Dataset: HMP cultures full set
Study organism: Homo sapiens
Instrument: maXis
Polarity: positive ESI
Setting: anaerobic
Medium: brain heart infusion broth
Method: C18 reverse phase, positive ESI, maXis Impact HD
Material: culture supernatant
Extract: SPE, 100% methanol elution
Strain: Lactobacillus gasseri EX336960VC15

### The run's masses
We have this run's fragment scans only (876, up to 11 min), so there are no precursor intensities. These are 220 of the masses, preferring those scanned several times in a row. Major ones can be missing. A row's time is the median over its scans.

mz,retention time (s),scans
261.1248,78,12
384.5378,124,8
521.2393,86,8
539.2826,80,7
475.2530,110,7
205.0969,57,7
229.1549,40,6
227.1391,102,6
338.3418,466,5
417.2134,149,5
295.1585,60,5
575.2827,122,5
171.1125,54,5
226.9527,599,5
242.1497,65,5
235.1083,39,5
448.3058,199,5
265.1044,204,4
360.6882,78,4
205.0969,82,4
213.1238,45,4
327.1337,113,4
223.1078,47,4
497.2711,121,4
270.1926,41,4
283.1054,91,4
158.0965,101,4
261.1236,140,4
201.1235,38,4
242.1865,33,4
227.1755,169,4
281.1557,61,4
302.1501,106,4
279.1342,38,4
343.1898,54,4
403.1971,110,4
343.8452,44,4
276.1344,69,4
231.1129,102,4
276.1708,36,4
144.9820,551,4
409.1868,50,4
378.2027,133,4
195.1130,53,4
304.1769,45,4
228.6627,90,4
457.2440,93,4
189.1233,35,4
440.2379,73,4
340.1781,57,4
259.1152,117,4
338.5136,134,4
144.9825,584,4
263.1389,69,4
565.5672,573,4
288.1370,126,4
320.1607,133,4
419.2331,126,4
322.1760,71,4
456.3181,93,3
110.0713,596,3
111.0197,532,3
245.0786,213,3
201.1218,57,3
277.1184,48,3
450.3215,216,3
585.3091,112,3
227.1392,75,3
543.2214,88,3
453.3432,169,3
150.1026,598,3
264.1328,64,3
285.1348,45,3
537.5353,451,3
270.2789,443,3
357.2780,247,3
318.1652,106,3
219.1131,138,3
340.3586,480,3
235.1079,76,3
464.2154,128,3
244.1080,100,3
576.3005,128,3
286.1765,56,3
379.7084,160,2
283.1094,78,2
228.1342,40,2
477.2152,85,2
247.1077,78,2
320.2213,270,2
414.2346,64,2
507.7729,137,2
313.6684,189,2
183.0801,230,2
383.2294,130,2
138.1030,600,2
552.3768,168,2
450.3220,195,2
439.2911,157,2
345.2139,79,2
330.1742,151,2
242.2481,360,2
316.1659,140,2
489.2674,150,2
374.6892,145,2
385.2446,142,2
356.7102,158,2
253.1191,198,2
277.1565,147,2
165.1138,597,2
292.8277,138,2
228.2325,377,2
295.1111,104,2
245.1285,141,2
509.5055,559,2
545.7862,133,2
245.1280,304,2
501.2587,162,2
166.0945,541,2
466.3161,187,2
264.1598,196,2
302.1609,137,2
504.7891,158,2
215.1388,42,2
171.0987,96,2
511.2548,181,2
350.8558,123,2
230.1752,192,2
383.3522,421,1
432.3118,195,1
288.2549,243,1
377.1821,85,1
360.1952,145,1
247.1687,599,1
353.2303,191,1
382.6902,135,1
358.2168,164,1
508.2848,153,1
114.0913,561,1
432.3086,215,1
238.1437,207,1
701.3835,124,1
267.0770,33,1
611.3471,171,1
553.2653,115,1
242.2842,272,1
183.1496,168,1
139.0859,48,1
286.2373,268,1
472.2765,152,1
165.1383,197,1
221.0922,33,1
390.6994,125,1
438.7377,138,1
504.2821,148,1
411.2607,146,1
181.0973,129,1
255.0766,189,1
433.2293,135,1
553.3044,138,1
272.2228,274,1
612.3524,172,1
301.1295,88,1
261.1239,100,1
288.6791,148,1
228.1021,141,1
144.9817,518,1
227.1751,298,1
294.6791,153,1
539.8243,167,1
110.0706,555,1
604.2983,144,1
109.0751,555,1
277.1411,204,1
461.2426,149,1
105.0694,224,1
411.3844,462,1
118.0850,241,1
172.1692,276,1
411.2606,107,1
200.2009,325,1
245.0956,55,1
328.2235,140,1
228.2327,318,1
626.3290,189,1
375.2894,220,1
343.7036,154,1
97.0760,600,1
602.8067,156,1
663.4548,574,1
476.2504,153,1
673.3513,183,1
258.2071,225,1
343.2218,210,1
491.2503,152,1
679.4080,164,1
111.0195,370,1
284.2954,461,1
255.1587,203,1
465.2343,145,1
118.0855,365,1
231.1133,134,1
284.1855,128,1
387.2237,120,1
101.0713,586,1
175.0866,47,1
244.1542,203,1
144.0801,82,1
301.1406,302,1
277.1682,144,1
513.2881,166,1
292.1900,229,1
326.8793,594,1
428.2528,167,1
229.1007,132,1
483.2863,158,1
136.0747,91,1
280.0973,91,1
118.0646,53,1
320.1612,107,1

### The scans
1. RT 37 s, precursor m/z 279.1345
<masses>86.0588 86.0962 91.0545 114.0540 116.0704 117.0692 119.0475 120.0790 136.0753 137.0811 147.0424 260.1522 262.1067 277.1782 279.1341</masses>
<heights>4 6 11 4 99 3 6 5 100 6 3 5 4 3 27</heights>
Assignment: Neutral formula C14H18N2O4 ([M+H]+); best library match tyrosyl-proline, SMILES Oc1ccc(CC(N)C(=O)N2CCCC2C(=O)O)cc1.
Peak formulas, by exact mass:
86.0962 = C5H12N+
91.0545 = C7H7+ benzyl/tropylium
114.0540 = C5H8NO2+
116.0704 = C5H10NO2+
117.0692 = C9H9+
119.0475 = C8H7O+
136.0753 = C8H10NO+ tyrosine immonium
147.0424 = C9H7O2+
262.1067 = C14H16NO4+
279.1341 = precursor

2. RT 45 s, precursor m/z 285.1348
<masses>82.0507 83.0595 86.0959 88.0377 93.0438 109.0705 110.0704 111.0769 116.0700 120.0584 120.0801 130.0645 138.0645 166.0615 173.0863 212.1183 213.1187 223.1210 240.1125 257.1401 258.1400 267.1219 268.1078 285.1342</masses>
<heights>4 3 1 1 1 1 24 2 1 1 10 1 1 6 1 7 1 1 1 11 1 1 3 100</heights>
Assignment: [M+H]+ of C15H16N4O2; probably CYCLO(-HIS-PHE), O=C1NC(Cc2cnc[nH]2)C(=O)NC1Cc1ccccc1 or a near isomer. (p = 0.71). Class: Carboxylic acids and derivatives.
Peak formulas, by exact mass:
83.0595 = C4H7N2+
110.0704 = C5H8N3+
130.0645 = C9H8N+
166.0615 = C7H8N3O2+
212.1183 = C13H14N3+
257.1401 = C14H17N4O+
268.1078 = C15H14N3O2+
285.1342 = precursor

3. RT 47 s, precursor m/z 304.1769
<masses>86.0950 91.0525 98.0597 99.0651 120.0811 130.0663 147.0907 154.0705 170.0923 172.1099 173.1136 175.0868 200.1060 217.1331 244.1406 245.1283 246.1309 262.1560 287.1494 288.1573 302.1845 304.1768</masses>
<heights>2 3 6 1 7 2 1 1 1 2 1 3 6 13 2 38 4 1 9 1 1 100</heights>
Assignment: [M+H]+ of C15H21N5O2; probably N=C(N)NCCCC1NC(=O)C(Cc2ccccc2)NC1=O or a near isomer. (p = 0.74). Class: Carboxylic acids and derivatives.
Peak formulas, by exact mass:
86.0950 = C5H12N+
98.0597 = C5H8NO+
175.0868 = C10H11N2O+
200.1060 = C13H14NO+
217.1331 = C13H17N2O+
245.1283 = C14H17N2O2+
287.1494 = C15H19N4O2+
304.1768 = precursor

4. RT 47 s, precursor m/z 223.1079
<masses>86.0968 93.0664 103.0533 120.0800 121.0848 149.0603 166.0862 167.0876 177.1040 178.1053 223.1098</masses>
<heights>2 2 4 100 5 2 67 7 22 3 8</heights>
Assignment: [M+H]+ of Glycyl-L-phenylalanine (C11H14N2O3); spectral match. NCC(=O)NC(Cc1ccccc1)C(=O)O.
Peak formulas, by exact mass:
93.0664 = C2H9N2O2+
103.0533 = C8H7+
149.0603 = C9H9O2+
166.0862 = C9H12NO2+

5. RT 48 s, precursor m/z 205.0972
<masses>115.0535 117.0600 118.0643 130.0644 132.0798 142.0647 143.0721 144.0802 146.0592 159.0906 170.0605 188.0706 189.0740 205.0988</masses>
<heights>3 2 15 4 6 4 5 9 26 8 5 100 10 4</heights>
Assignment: Level 2: Tryptophan | C11H12N2O2 | [M+H]+ | NC(Cc1c[nH]c2ccccc12)C(=O)O Could also be O=C(O)CNCc1c[nH]c2ccccc12.
Peak formulas, by exact mass:
115.0535 = C9H7+
118.0643 = C8H8N+
130.0644 = C9H8N+
132.0798 = C9H10N+
142.0647 = C10H8N+
144.0802 = C10H10N+
146.0592 = C9H8NO+
159.0906 = C10H11N2+
170.0605 = C11H8NO+
188.0706 = C11H10NO2+

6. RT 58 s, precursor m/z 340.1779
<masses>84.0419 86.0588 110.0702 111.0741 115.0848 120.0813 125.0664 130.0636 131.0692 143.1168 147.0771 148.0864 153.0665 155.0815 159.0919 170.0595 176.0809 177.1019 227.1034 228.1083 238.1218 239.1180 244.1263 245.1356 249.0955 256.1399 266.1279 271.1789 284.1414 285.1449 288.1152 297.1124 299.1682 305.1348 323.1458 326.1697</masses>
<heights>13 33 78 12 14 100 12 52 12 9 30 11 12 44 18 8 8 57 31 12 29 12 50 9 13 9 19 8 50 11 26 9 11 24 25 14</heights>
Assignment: Tentatively Alogliptin, Cn1c(=O)cc(N2CCCC(N)C2)n(Cc2ccccc2C#N)c1=O (C18H21N5O2, [M+H]+). A better scan would help confirm this. (p = 0.52).
Possible structures for C18H21N5O2 [M+H]+ (probability):
Alogliptin, Cn1c(=O)cc(N2CCCC(N)C2)n(Cc2ccccc2C#N)c1=O 0.52
not listed 0.48
Peak formulas, by exact mass:
86.0588 = C4H8NO+
110.0702 = C5H8N3+
130.0636 = C9H8N+
143.1168 = C7H15N2O+
148.0864 = C8H10N3+
155.0815 = C7H11N2O2+
159.0919 = C10H11N2+
170.0595 = C11H8NO+
176.0809 = C9H10N3O+
177.1019 = C10H13N2O+
227.1034 = C13H13N3O+•
238.1218 = C16H16NO+
239.1180 = C15H15N2O+
266.1279 = C16H16N3O+

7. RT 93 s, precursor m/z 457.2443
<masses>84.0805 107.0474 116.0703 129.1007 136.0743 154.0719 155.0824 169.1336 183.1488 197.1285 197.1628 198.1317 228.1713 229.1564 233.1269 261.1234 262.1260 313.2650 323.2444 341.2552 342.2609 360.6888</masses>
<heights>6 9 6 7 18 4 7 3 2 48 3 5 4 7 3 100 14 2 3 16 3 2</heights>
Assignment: [M+H]+ of C24H32N4O5; a weak lead is Mabetailiamide, CC(C)C1NC(=O)C2CCCN2C(=O)C(Cc2ccc(O)cc2)NC(=O)C2CCCN2C1=O or something close to it. (p = 0.54). Class: Carboxylic acids and derivatives.
Peak formulas, by exact mass:
84.0805 = C5H10N+
116.0703 = C5H10NO2+
129.1007 = C6H13N2O+
136.0743 = C8H10NO+
197.1285 = C10H17N2O2+
261.1234 = C14H17N2O3+
341.2552 = C22H33N2O+

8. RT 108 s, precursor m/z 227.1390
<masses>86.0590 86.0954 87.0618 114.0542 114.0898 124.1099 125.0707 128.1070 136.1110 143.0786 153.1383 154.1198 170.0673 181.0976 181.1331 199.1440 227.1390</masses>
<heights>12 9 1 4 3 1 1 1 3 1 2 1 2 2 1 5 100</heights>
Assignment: [M+H]+, C11H18N2O3, CC(C)CC1NC(=O)C2CC(O)CN2C1=O, cyclo(L-Leu-L-4-Hyp) [level 2] Isomers are not excluded.
Peak formulas, by exact mass:
86.0590 = C4H8NO+
86.0954 = C5H12N+
114.0542 = C5H8NO2+
114.0898 = C6H12NO+
136.1110 = C9H14N+
153.1383 = C9H17N2+
181.1331 = C10H17N2O+
199.1440 = C10H19N2O2+
227.1390 = precursor

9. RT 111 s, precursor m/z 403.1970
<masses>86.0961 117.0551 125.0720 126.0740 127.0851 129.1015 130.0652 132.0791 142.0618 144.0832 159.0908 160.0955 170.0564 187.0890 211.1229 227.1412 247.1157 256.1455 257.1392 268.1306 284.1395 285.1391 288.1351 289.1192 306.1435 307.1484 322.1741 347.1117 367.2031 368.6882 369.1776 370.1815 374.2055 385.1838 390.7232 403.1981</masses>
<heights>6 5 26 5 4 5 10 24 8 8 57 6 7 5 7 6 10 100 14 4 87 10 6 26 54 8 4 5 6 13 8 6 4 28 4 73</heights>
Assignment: [M+H]+ of C20H26N4O5; a weak lead is CC(O)C(NC(=O)C(Cc1c[nH]c2ccccc12)NC(=O)C1CCCN1)C(=O)O or something close to it. (p = 0.65). Class: Carboxylic acids and derivatives.
Peak formulas, by exact mass:
86.0961 = C5H12N+
117.0551 = C5H9O3+
127.0851 = C6H11N2O+
129.1015 = C6H13N2O+
130.0652 = C9H8N+
132.0791 = C9H10N+
159.0908 = C10H11N2+
211.1229 = C14H15N2+
227.1412 = C16H19O+
256.1455 = C17H20O2+•
257.1392 = C14H17N4O+
306.1435 = C15H20N3O4+
322.1741 = C16H24N3O4+
385.1838 = C20H25N4O4+
403.1981 = precursor

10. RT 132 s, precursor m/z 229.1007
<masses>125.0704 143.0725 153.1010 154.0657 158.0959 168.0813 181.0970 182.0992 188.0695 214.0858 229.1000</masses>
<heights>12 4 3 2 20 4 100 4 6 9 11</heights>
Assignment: [M+H]+ of C10H16N2O2S; a weak lead is cyclo(methionylpropyl), CSCCC1NC(=O)C2CCCN2C1=O or something close to it. (p = 0.64). Class: Carboxylic acids and derivatives.
Peak formulas, by exact mass:
125.0704 = C6H9N2O+
181.0970 = C9H13N2O2+
229.1000 = precursor

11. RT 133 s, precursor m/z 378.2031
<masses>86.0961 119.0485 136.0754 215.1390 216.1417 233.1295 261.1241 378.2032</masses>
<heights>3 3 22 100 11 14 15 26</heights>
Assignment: [M+H]+ of C19H27N3O5; probably Tyr-Pro-Val, CC(C)C(NC(=O)C1CCCN1C(=O)C(N)Cc1ccc(O)cc1)C(=O)O or a near isomer. (p = 0.73).
Peak formulas, by exact mass:
136.0754 = C8H10NO+
215.1390 = C10H19N2O3+
378.2032 = precursor

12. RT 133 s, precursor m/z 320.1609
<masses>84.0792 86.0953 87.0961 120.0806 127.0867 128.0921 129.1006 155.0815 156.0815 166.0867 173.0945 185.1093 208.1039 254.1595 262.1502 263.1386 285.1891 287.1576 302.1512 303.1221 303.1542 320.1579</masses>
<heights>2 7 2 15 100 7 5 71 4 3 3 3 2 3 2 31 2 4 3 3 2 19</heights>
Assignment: [M+H]+ of C16H21N3O4; probably Gly-Pro-Phe, NCC(=O)N1CCCC1C(=O)NC(Cc1ccccc1)C(=O)O or a near isomer. (p = 0.72). Class: Polypeptides.
Peak formulas, by exact mass:
86.0953 = C5H12N+
127.0867 = C6H11N2O+
129.1006 = C6H13N2O+
155.0815 = C7H11N2O2+
263.1386 = C14H19N2O3+
320.1579 = precursor

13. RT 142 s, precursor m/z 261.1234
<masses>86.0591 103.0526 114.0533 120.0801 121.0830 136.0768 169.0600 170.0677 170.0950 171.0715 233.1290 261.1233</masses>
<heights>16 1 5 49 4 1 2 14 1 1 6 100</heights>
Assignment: Level 3: C14H16N2O3 | [M+H]+ | cyclo(Phe-4-Hyp) or isomer | O=C1NC(Cc2ccccc2)C(=O)N2CC(O)CC12.
Peak formulas, by exact mass:
103.0526 = C8H7+
114.0533 = C5H8NO2+
170.0677 = C7H10N2O3+•
233.1290 = C13H17N2O2+
261.1233 = precursor

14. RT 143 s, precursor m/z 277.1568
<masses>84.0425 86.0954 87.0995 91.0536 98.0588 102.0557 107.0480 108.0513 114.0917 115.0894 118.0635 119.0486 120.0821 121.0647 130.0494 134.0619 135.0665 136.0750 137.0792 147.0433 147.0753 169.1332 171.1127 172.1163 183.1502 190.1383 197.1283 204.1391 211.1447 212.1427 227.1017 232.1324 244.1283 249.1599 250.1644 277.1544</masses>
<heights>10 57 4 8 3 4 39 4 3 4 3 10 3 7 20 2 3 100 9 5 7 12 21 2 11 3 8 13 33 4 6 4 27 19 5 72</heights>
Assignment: [M+H]+ of C15H20N2O3. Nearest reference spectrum Cyclo(Tyr-Leu), CC(C)CC1NC(=O)C(Cc2ccc(O)cc2)NC1=O; the fit is partial, so an isomer is as likely.
Peak formulas, by exact mass:
86.0954 = C5H12N+
91.0536 = C7H7+
107.0480 = C7H7O+
114.0917 = C6H12NO+
118.0635 = C8H8N+
119.0486 = C8H7O+
121.0647 = C8H9O+
136.0750 = C8H10NO+
147.0433 = C9H7O2+
171.1127 = C8H15N2O2+
232.1324 = C14H18NO2+
249.1599 = C14H21N2O2+
277.1544 = precursor

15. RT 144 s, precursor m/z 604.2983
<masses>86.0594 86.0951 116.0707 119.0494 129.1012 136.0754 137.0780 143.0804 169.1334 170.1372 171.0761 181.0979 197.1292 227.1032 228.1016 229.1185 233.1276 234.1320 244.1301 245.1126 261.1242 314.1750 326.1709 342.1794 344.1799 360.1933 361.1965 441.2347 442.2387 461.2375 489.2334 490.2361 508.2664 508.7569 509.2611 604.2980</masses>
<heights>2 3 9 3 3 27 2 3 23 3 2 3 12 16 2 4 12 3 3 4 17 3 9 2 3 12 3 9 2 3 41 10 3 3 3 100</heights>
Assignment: [M+H]+ of C29H41N5O9; probably beta-casochemotide-1, CC(C)C(NC(=O)C1CCCN1C(=O)C(N)Cc1ccc(O)cc1)C(=O)NC(CCC(=O)O)C(=O)N1CCCC1C(=O)O or a near isomer. (p = 0.76). Class: Polypeptides.
Peak formulas, by exact mass:
86.0594 = C4H8NO+
86.0951 = C5H12N+
116.0707 = C5H10NO2+
119.0494 = C8H7O+
129.1012 = C6H13N2O+
136.0754 = C8H10NO+
143.0804 = C6H11N2O2+
169.1334 = C9H17N2O+
171.0761 = C7H11N2O3+
227.1032 = C10H15N2O4+
228.1016 = C14H14NO2+
229.1185 = C10H17N2O4+
233.1276 = C13H17N2O2+
245.1126 = C10H17N2O5+
314.1750 = C19H24NO3+
326.1709 = C15H24N3O5+
342.1794 = C19H24N3O3+
344.1799 = C15H26N3O6+
461.2375 = C23H33N4O6+
489.2334 = C24H33N4O7+
604.2980 = precursor

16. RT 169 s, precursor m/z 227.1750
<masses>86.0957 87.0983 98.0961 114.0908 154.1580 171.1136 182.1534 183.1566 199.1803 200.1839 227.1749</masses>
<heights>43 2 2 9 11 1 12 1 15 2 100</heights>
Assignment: [M+H]+ of C12H22N2O2; a weak lead is Cyclo(L-leucyl-leucyl), CC(C)CC1NC(=O)C(CC(C)C)NC1=O or something close to it. (p = 0.52).
Peak formulas, by exact mass:
86.0957 = C5H12N+
114.0908 = C6H12NO+
154.1580 = C10H20N+
182.1534 = C11H20NO+
199.1803 = C11H23N2O+
227.1749 = precursor

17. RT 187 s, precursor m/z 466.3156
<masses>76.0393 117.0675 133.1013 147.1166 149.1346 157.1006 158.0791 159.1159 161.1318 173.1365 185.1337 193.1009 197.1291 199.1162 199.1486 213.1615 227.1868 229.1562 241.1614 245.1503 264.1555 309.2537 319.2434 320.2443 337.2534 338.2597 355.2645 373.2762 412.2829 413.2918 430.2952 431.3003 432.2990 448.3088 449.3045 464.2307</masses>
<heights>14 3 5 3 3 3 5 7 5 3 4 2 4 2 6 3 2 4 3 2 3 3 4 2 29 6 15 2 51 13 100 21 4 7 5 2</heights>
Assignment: Level 3: C26H43NO6 | [M+H]+ | glycohyocholic acid or isomer | CC(CCC(=O)NCC(=O)O)C1CCC2C3C(O)C(O)C4CC(O)CCC4(C)C3CCC12C Could also be glycocholic acid (CC(CCC(=O)NCC(=O)O)C1CCC2C3C(O)CC4CC(O)CCC4(C)C3CC(O)C12C). (Steroids and steroid derivatives).
Peak formulas, by exact mass:
76.0393 = C2H6NO2+
337.2534 = C24H33O+
412.2829 = C26H38NO3+
413.2918 = C26H39NO3+•
430.2952 = C26H40NO4+

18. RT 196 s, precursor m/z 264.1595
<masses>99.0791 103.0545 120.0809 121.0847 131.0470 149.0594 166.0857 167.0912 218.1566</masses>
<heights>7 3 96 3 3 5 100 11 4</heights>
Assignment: [M+H]+, C15H21NO3, CCCCCC(=O)NC(Cc1ccccc1)C(=O)O, Phe-C6:0 [level 2].
Peak formulas, by exact mass:
99.0791 = C6H11O+
103.0545 = C8H7+
149.0594 = C9H9O2+
166.0857 = C9H12NO2+

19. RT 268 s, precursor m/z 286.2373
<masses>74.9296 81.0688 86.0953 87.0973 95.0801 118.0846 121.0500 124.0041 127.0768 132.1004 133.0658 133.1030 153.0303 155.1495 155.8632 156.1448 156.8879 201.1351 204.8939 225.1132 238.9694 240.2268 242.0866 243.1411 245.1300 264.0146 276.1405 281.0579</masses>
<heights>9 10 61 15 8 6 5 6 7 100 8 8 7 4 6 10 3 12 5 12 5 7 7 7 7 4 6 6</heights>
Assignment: [M+H]+ of C16H31NO3; probably Leu-C10:0, CCCCCCCCCC(=O)NC(CC(C)C)C(=O)O or a near isomer. (p = 0.75). Class: Carboxylic acids and derivatives.
Possible structures for C16H31NO3 [M+H]+ (probability):
Leu-C10:0, CCCCCCCCCC(=O)NC(CC(C)C)C(=O)O 0.43
2-(decanoylamino)hexanoic acid, CCCCCCCCCC(=O)NC(CCCC)C(=O)O 0.09
not listed 0.48
Peak formulas, by exact mass:
81.0688 = C6H9+
86.0953 = C5H12N+
118.0846 = C5H12NO2+
132.1004 = C6H14NO2+

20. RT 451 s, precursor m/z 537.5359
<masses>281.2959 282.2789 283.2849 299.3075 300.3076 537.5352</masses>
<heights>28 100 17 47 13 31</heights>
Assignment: [M+H]+ of C34H68N2O2; a weak lead is N-[2-(hexadecanoylamino)ethyl]hexadecanamide, CCCCCCCCCCCCCCCC(=O)NCCNC(=O)CCCCCCCCCCCCCCC or something close to it. (p = 0.68). Class: Fatty Acyls.
Peak formulas, by exact mass:
281.2959 = C18H37N2+
282.2789 = C18H36NO+
537.5352 = precursor

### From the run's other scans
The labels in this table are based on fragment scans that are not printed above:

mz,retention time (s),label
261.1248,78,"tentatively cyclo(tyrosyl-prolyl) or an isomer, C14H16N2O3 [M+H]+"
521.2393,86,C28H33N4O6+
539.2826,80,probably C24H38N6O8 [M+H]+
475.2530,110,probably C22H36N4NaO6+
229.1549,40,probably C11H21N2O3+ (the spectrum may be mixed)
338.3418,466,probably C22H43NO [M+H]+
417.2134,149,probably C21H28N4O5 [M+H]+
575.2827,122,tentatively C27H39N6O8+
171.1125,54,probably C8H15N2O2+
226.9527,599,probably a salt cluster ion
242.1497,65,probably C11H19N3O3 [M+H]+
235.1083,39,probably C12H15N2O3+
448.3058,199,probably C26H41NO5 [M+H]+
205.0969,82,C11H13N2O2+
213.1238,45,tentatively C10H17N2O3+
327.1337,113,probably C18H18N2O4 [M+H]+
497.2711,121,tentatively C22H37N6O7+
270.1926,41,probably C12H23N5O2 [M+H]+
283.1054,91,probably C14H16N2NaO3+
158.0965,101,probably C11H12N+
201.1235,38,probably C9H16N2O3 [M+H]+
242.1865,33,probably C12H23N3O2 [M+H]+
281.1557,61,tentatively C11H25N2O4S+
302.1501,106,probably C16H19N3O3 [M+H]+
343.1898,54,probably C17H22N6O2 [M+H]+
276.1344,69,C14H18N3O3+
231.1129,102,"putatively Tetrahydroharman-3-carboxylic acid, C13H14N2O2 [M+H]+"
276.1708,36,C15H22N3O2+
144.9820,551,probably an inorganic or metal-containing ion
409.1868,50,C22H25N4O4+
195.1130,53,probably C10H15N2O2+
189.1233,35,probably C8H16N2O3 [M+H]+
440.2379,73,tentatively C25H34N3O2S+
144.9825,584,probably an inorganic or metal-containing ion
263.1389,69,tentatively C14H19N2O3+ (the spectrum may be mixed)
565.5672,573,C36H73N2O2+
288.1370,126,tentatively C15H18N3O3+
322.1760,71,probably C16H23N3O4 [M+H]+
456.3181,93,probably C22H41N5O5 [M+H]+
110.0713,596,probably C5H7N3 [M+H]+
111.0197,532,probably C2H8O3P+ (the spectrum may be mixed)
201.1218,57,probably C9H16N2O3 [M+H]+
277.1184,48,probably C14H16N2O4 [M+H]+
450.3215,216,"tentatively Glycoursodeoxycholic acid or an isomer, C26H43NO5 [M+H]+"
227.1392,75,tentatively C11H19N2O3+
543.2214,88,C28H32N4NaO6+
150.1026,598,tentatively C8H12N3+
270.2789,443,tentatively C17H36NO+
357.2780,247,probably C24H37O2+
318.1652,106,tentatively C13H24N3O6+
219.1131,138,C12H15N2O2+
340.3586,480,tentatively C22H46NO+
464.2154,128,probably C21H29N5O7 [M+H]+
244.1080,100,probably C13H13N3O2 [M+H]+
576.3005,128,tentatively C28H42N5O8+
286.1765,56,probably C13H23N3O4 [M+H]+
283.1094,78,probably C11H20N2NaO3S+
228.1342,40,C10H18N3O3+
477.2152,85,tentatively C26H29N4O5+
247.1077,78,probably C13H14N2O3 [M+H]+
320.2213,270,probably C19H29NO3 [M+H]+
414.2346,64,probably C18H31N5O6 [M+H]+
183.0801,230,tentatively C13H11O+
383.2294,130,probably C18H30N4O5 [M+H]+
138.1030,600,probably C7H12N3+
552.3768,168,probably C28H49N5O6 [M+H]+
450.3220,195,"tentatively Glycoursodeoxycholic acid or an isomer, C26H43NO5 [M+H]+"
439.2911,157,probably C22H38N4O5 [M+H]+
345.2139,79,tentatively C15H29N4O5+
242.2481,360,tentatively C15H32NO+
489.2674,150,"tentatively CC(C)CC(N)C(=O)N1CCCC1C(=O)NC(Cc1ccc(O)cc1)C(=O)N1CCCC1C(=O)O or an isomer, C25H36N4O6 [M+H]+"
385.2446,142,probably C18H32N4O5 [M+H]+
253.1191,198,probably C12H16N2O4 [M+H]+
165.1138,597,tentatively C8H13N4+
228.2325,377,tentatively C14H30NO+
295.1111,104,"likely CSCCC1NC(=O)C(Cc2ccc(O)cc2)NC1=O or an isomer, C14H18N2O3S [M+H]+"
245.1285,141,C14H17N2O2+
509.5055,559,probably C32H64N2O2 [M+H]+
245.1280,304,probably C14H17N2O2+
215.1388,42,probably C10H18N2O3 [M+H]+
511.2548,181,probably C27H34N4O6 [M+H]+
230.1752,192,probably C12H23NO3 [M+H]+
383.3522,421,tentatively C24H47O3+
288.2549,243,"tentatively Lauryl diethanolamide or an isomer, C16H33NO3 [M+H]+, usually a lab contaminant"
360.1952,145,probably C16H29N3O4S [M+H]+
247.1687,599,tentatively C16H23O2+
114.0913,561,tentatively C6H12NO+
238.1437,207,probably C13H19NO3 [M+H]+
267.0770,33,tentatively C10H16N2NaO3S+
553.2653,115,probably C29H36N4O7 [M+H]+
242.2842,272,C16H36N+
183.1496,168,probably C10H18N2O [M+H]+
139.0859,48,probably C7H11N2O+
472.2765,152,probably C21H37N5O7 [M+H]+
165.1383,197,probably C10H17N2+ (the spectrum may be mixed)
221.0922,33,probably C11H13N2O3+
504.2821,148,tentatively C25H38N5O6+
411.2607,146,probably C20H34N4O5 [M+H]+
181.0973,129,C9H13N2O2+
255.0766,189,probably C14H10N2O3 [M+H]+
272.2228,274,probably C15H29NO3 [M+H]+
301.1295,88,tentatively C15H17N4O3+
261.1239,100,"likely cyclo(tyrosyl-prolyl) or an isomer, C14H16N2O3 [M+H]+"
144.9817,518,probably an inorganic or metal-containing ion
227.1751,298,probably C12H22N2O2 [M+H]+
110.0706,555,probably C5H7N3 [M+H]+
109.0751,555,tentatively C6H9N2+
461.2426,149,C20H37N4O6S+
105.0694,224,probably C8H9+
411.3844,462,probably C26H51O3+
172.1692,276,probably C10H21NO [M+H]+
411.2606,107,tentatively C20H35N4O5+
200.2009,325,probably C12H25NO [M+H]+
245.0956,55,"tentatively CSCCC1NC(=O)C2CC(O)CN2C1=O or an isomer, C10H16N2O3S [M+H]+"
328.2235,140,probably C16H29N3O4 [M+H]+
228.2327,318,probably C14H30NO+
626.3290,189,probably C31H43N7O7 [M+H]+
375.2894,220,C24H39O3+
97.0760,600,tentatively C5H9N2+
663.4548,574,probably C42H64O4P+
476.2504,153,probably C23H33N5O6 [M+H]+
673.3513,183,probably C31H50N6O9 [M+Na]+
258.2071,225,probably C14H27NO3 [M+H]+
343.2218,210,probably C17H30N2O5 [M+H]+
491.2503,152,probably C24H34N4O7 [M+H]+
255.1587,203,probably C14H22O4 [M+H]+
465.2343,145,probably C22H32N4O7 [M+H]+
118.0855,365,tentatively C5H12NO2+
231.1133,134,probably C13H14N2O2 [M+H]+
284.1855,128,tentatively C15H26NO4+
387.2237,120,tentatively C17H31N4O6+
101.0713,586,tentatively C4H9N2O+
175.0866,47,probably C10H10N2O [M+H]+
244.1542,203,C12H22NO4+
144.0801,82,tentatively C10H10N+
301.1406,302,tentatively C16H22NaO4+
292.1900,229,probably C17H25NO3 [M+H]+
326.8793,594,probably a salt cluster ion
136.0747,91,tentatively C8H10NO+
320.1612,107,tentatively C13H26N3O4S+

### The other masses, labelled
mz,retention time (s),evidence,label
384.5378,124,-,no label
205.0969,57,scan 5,"putatively Tryptophan or an isomer, C11H12N2O2 [M+H]+"
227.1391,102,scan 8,"putatively cyclo(L-Leu-L-4-Hyp) or an isomer, C11H18N2O3 [M+H]+"
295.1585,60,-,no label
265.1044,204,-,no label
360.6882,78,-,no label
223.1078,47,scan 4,"putatively Glycyl-L-phenylalanine, C11H14N2O3 [M+H]+"
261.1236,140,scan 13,"tentatively cyclo(Phe-4-Hyp) or an isomer, C14H16N2O3 [M+H]+"
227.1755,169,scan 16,"tentatively Cyclo(L-leucyl-leucyl) or an isomer, C12H22N2O2 [M+H]+"
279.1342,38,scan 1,"putatively tyrosyl-proline, C14H18N2O4 [M+H]+"
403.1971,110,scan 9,"tentatively CC(O)C(NC(=O)C(Cc1c[nH]c2ccccc12)NC(=O)C1CCCN1)C(=O)O or an isomer, C20H26N4O5 [M+H]+"
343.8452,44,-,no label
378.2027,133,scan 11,"likely Tyr-Pro-Val or an isomer, C19H27N3O5 [M+H]+"
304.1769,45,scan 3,"likely N=C(N)NCCCC1NC(=O)C(Cc2ccccc2)NC1=O or an isomer, C15H21N5O2 [M+H]+"
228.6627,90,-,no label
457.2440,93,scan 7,"tentatively Mabetailiamide or an isomer, C24H32N4O5 [M+H]+"
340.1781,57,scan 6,"tentatively Alogliptin, C18H21N5O2 [M+H]+"
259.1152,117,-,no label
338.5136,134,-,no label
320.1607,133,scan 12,"likely Gly-Pro-Phe or an isomer, C16H21N3O4 [M+H]+"
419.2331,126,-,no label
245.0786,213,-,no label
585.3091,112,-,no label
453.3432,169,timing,probably [2M+H]+ of the molecule that gives 227.1755 (tentatively Cyclo(L-leucyl-leucyl) or an isomer)
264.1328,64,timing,probably [M+Na]+ of the molecule that gives 242.1497 (C11H19N3O3)
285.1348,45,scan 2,"likely CYCLO(-HIS-PHE) or an isomer, C15H16N4O2 [M+H]+"
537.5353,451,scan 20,"tentatively N-[2-(hexadecanoylamino)ethyl]hexadecanamide or an isomer, C34H68N2O2 [M+H]+, usually a lab contaminant"
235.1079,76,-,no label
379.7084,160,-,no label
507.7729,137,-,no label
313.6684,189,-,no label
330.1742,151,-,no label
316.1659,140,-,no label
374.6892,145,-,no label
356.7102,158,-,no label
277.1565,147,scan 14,"tentatively Cyclo(Tyr-Leu) or an isomer, C15H20N2O3 [M+H]+"
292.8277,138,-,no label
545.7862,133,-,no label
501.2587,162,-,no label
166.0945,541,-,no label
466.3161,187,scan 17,"tentatively glycohyocholic acid or an isomer, C26H43NO6 [M+H]+"
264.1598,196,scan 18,"putatively Phe-C6:0, C15H21NO3 [M+H]+"
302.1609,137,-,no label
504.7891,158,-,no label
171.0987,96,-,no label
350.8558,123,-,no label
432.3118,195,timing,probably [M+H-H2O]+ of the molecule that gives 450.3220 (tentatively Glycoursodeoxycholic acid or an isomer)
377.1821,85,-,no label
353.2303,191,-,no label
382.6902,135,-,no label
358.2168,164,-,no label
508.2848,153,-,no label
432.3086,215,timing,probably [M+H-H2O]+ of the molecule that gives 450.3215 (tentatively Glycoursodeoxycholic acid or an isomer)
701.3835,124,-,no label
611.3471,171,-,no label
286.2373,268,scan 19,"likely Leu-C10:0 or an isomer, C16H31NO3 [M+H]+"
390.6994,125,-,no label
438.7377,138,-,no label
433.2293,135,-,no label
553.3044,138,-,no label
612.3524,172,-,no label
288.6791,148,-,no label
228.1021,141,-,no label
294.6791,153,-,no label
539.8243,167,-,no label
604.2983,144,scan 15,"likely beta-casochemotide-1 or an isomer, C29H41N5O9 [M+H]+"
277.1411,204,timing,probably [M+Na]+ of the molecule that gives 255.1587 (C14H22O4)
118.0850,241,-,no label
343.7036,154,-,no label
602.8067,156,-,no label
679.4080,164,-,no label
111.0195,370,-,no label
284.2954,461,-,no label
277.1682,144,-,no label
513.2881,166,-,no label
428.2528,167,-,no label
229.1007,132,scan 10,"tentatively cyclo(methionylpropyl) or an isomer, C10H16N2O2S [M+H]+"
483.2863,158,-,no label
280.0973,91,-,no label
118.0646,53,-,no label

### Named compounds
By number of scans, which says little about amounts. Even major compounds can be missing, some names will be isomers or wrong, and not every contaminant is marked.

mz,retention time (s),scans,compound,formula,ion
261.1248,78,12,tentatively cyclo(tyrosyl-prolyl) or an isomer,C14H16N2O3,[M+H]+
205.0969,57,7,putatively Tryptophan or an isomer,C11H12N2O2,[M+H]+
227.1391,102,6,putatively cyclo(L-Leu-L-4-Hyp) or an isomer,C11H18N2O3,[M+H]+
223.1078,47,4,putatively Glycyl-L-phenylalanine,C11H14N2O3,[M+H]+
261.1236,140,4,tentatively cyclo(Phe-4-Hyp) or an isomer,C14H16N2O3,[M+H]+
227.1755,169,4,tentatively Cyclo(L-leucyl-leucyl) or an isomer,C12H22N2O2,[M+H]+
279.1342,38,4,putatively tyrosyl-proline,C14H18N2O4,[M+H]+
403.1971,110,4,tentatively CC(O)C(NC(=O)C(Cc1c[nH]c2ccccc12)NC(=O)C1CCCN1)C(=O)O or an isomer,C20H26N4O5,[M+H]+
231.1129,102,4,putatively Tetrahydroharman-3-carboxylic acid,C13H14N2O2,[M+H]+
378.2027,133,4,likely Tyr-Pro-Val or an isomer,C19H27N3O5,[M+H]+
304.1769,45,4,likely N=C(N)NCCCC1NC(=O)C(Cc2ccccc2)NC1=O or an isomer,C15H21N5O2,[M+H]+
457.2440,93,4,tentatively Mabetailiamide or an isomer,C24H32N4O5,[M+H]+
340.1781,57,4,tentatively Alogliptin,C18H21N5O2,[M+H]+
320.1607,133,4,likely Gly-Pro-Phe or an isomer,C16H21N3O4,[M+H]+
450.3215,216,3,tentatively Glycoursodeoxycholic acid or an isomer,C26H43NO5,[M+H]+
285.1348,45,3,likely CYCLO(-HIS-PHE) or an isomer,C15H16N4O2,[M+H]+
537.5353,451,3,"tentatively N-[2-(hexadecanoylamino)ethyl]hexadecanamide or an isomer, usually a lab contaminant",C34H68N2O2,[M+H]+
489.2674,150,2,tentatively CC(C)CC(N)C(=O)N1CCCC1C(=O)NC(Cc1ccc(O)cc1)C(=O)N1CCCC1C(=O)O or an isomer,C25H36N4O6,[M+H]+
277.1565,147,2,tentatively Cyclo(Tyr-Leu) or an isomer,C15H20N2O3,[M+H]+
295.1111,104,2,likely CSCCC1NC(=O)C(Cc2ccc(O)cc2)NC1=O or an isomer,C14H18N2O3S,[M+H]+
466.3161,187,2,tentatively glycohyocholic acid or an isomer,C26H43NO6,[M+H]+
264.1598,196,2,putatively Phe-C6:0,C15H21NO3,[M+H]+
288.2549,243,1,"tentatively Lauryl diethanolamide or an isomer, usually a lab contaminant",C16H33NO3,[M+H]+
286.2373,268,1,likely Leu-C10:0 or an isomer,C16H31NO3,[M+H]+
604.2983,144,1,likely beta-casochemotide-1 or an isomer,C29H41N5O9,[M+H]+
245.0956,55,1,tentatively CSCCC1NC(=O)C2CC(O)CN2C1=O or an isomer,C10H16N2O3S,[M+H]+
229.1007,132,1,tentatively cyclo(methionylpropyl) or an isomer,C10H16N2O2S,[M+H]+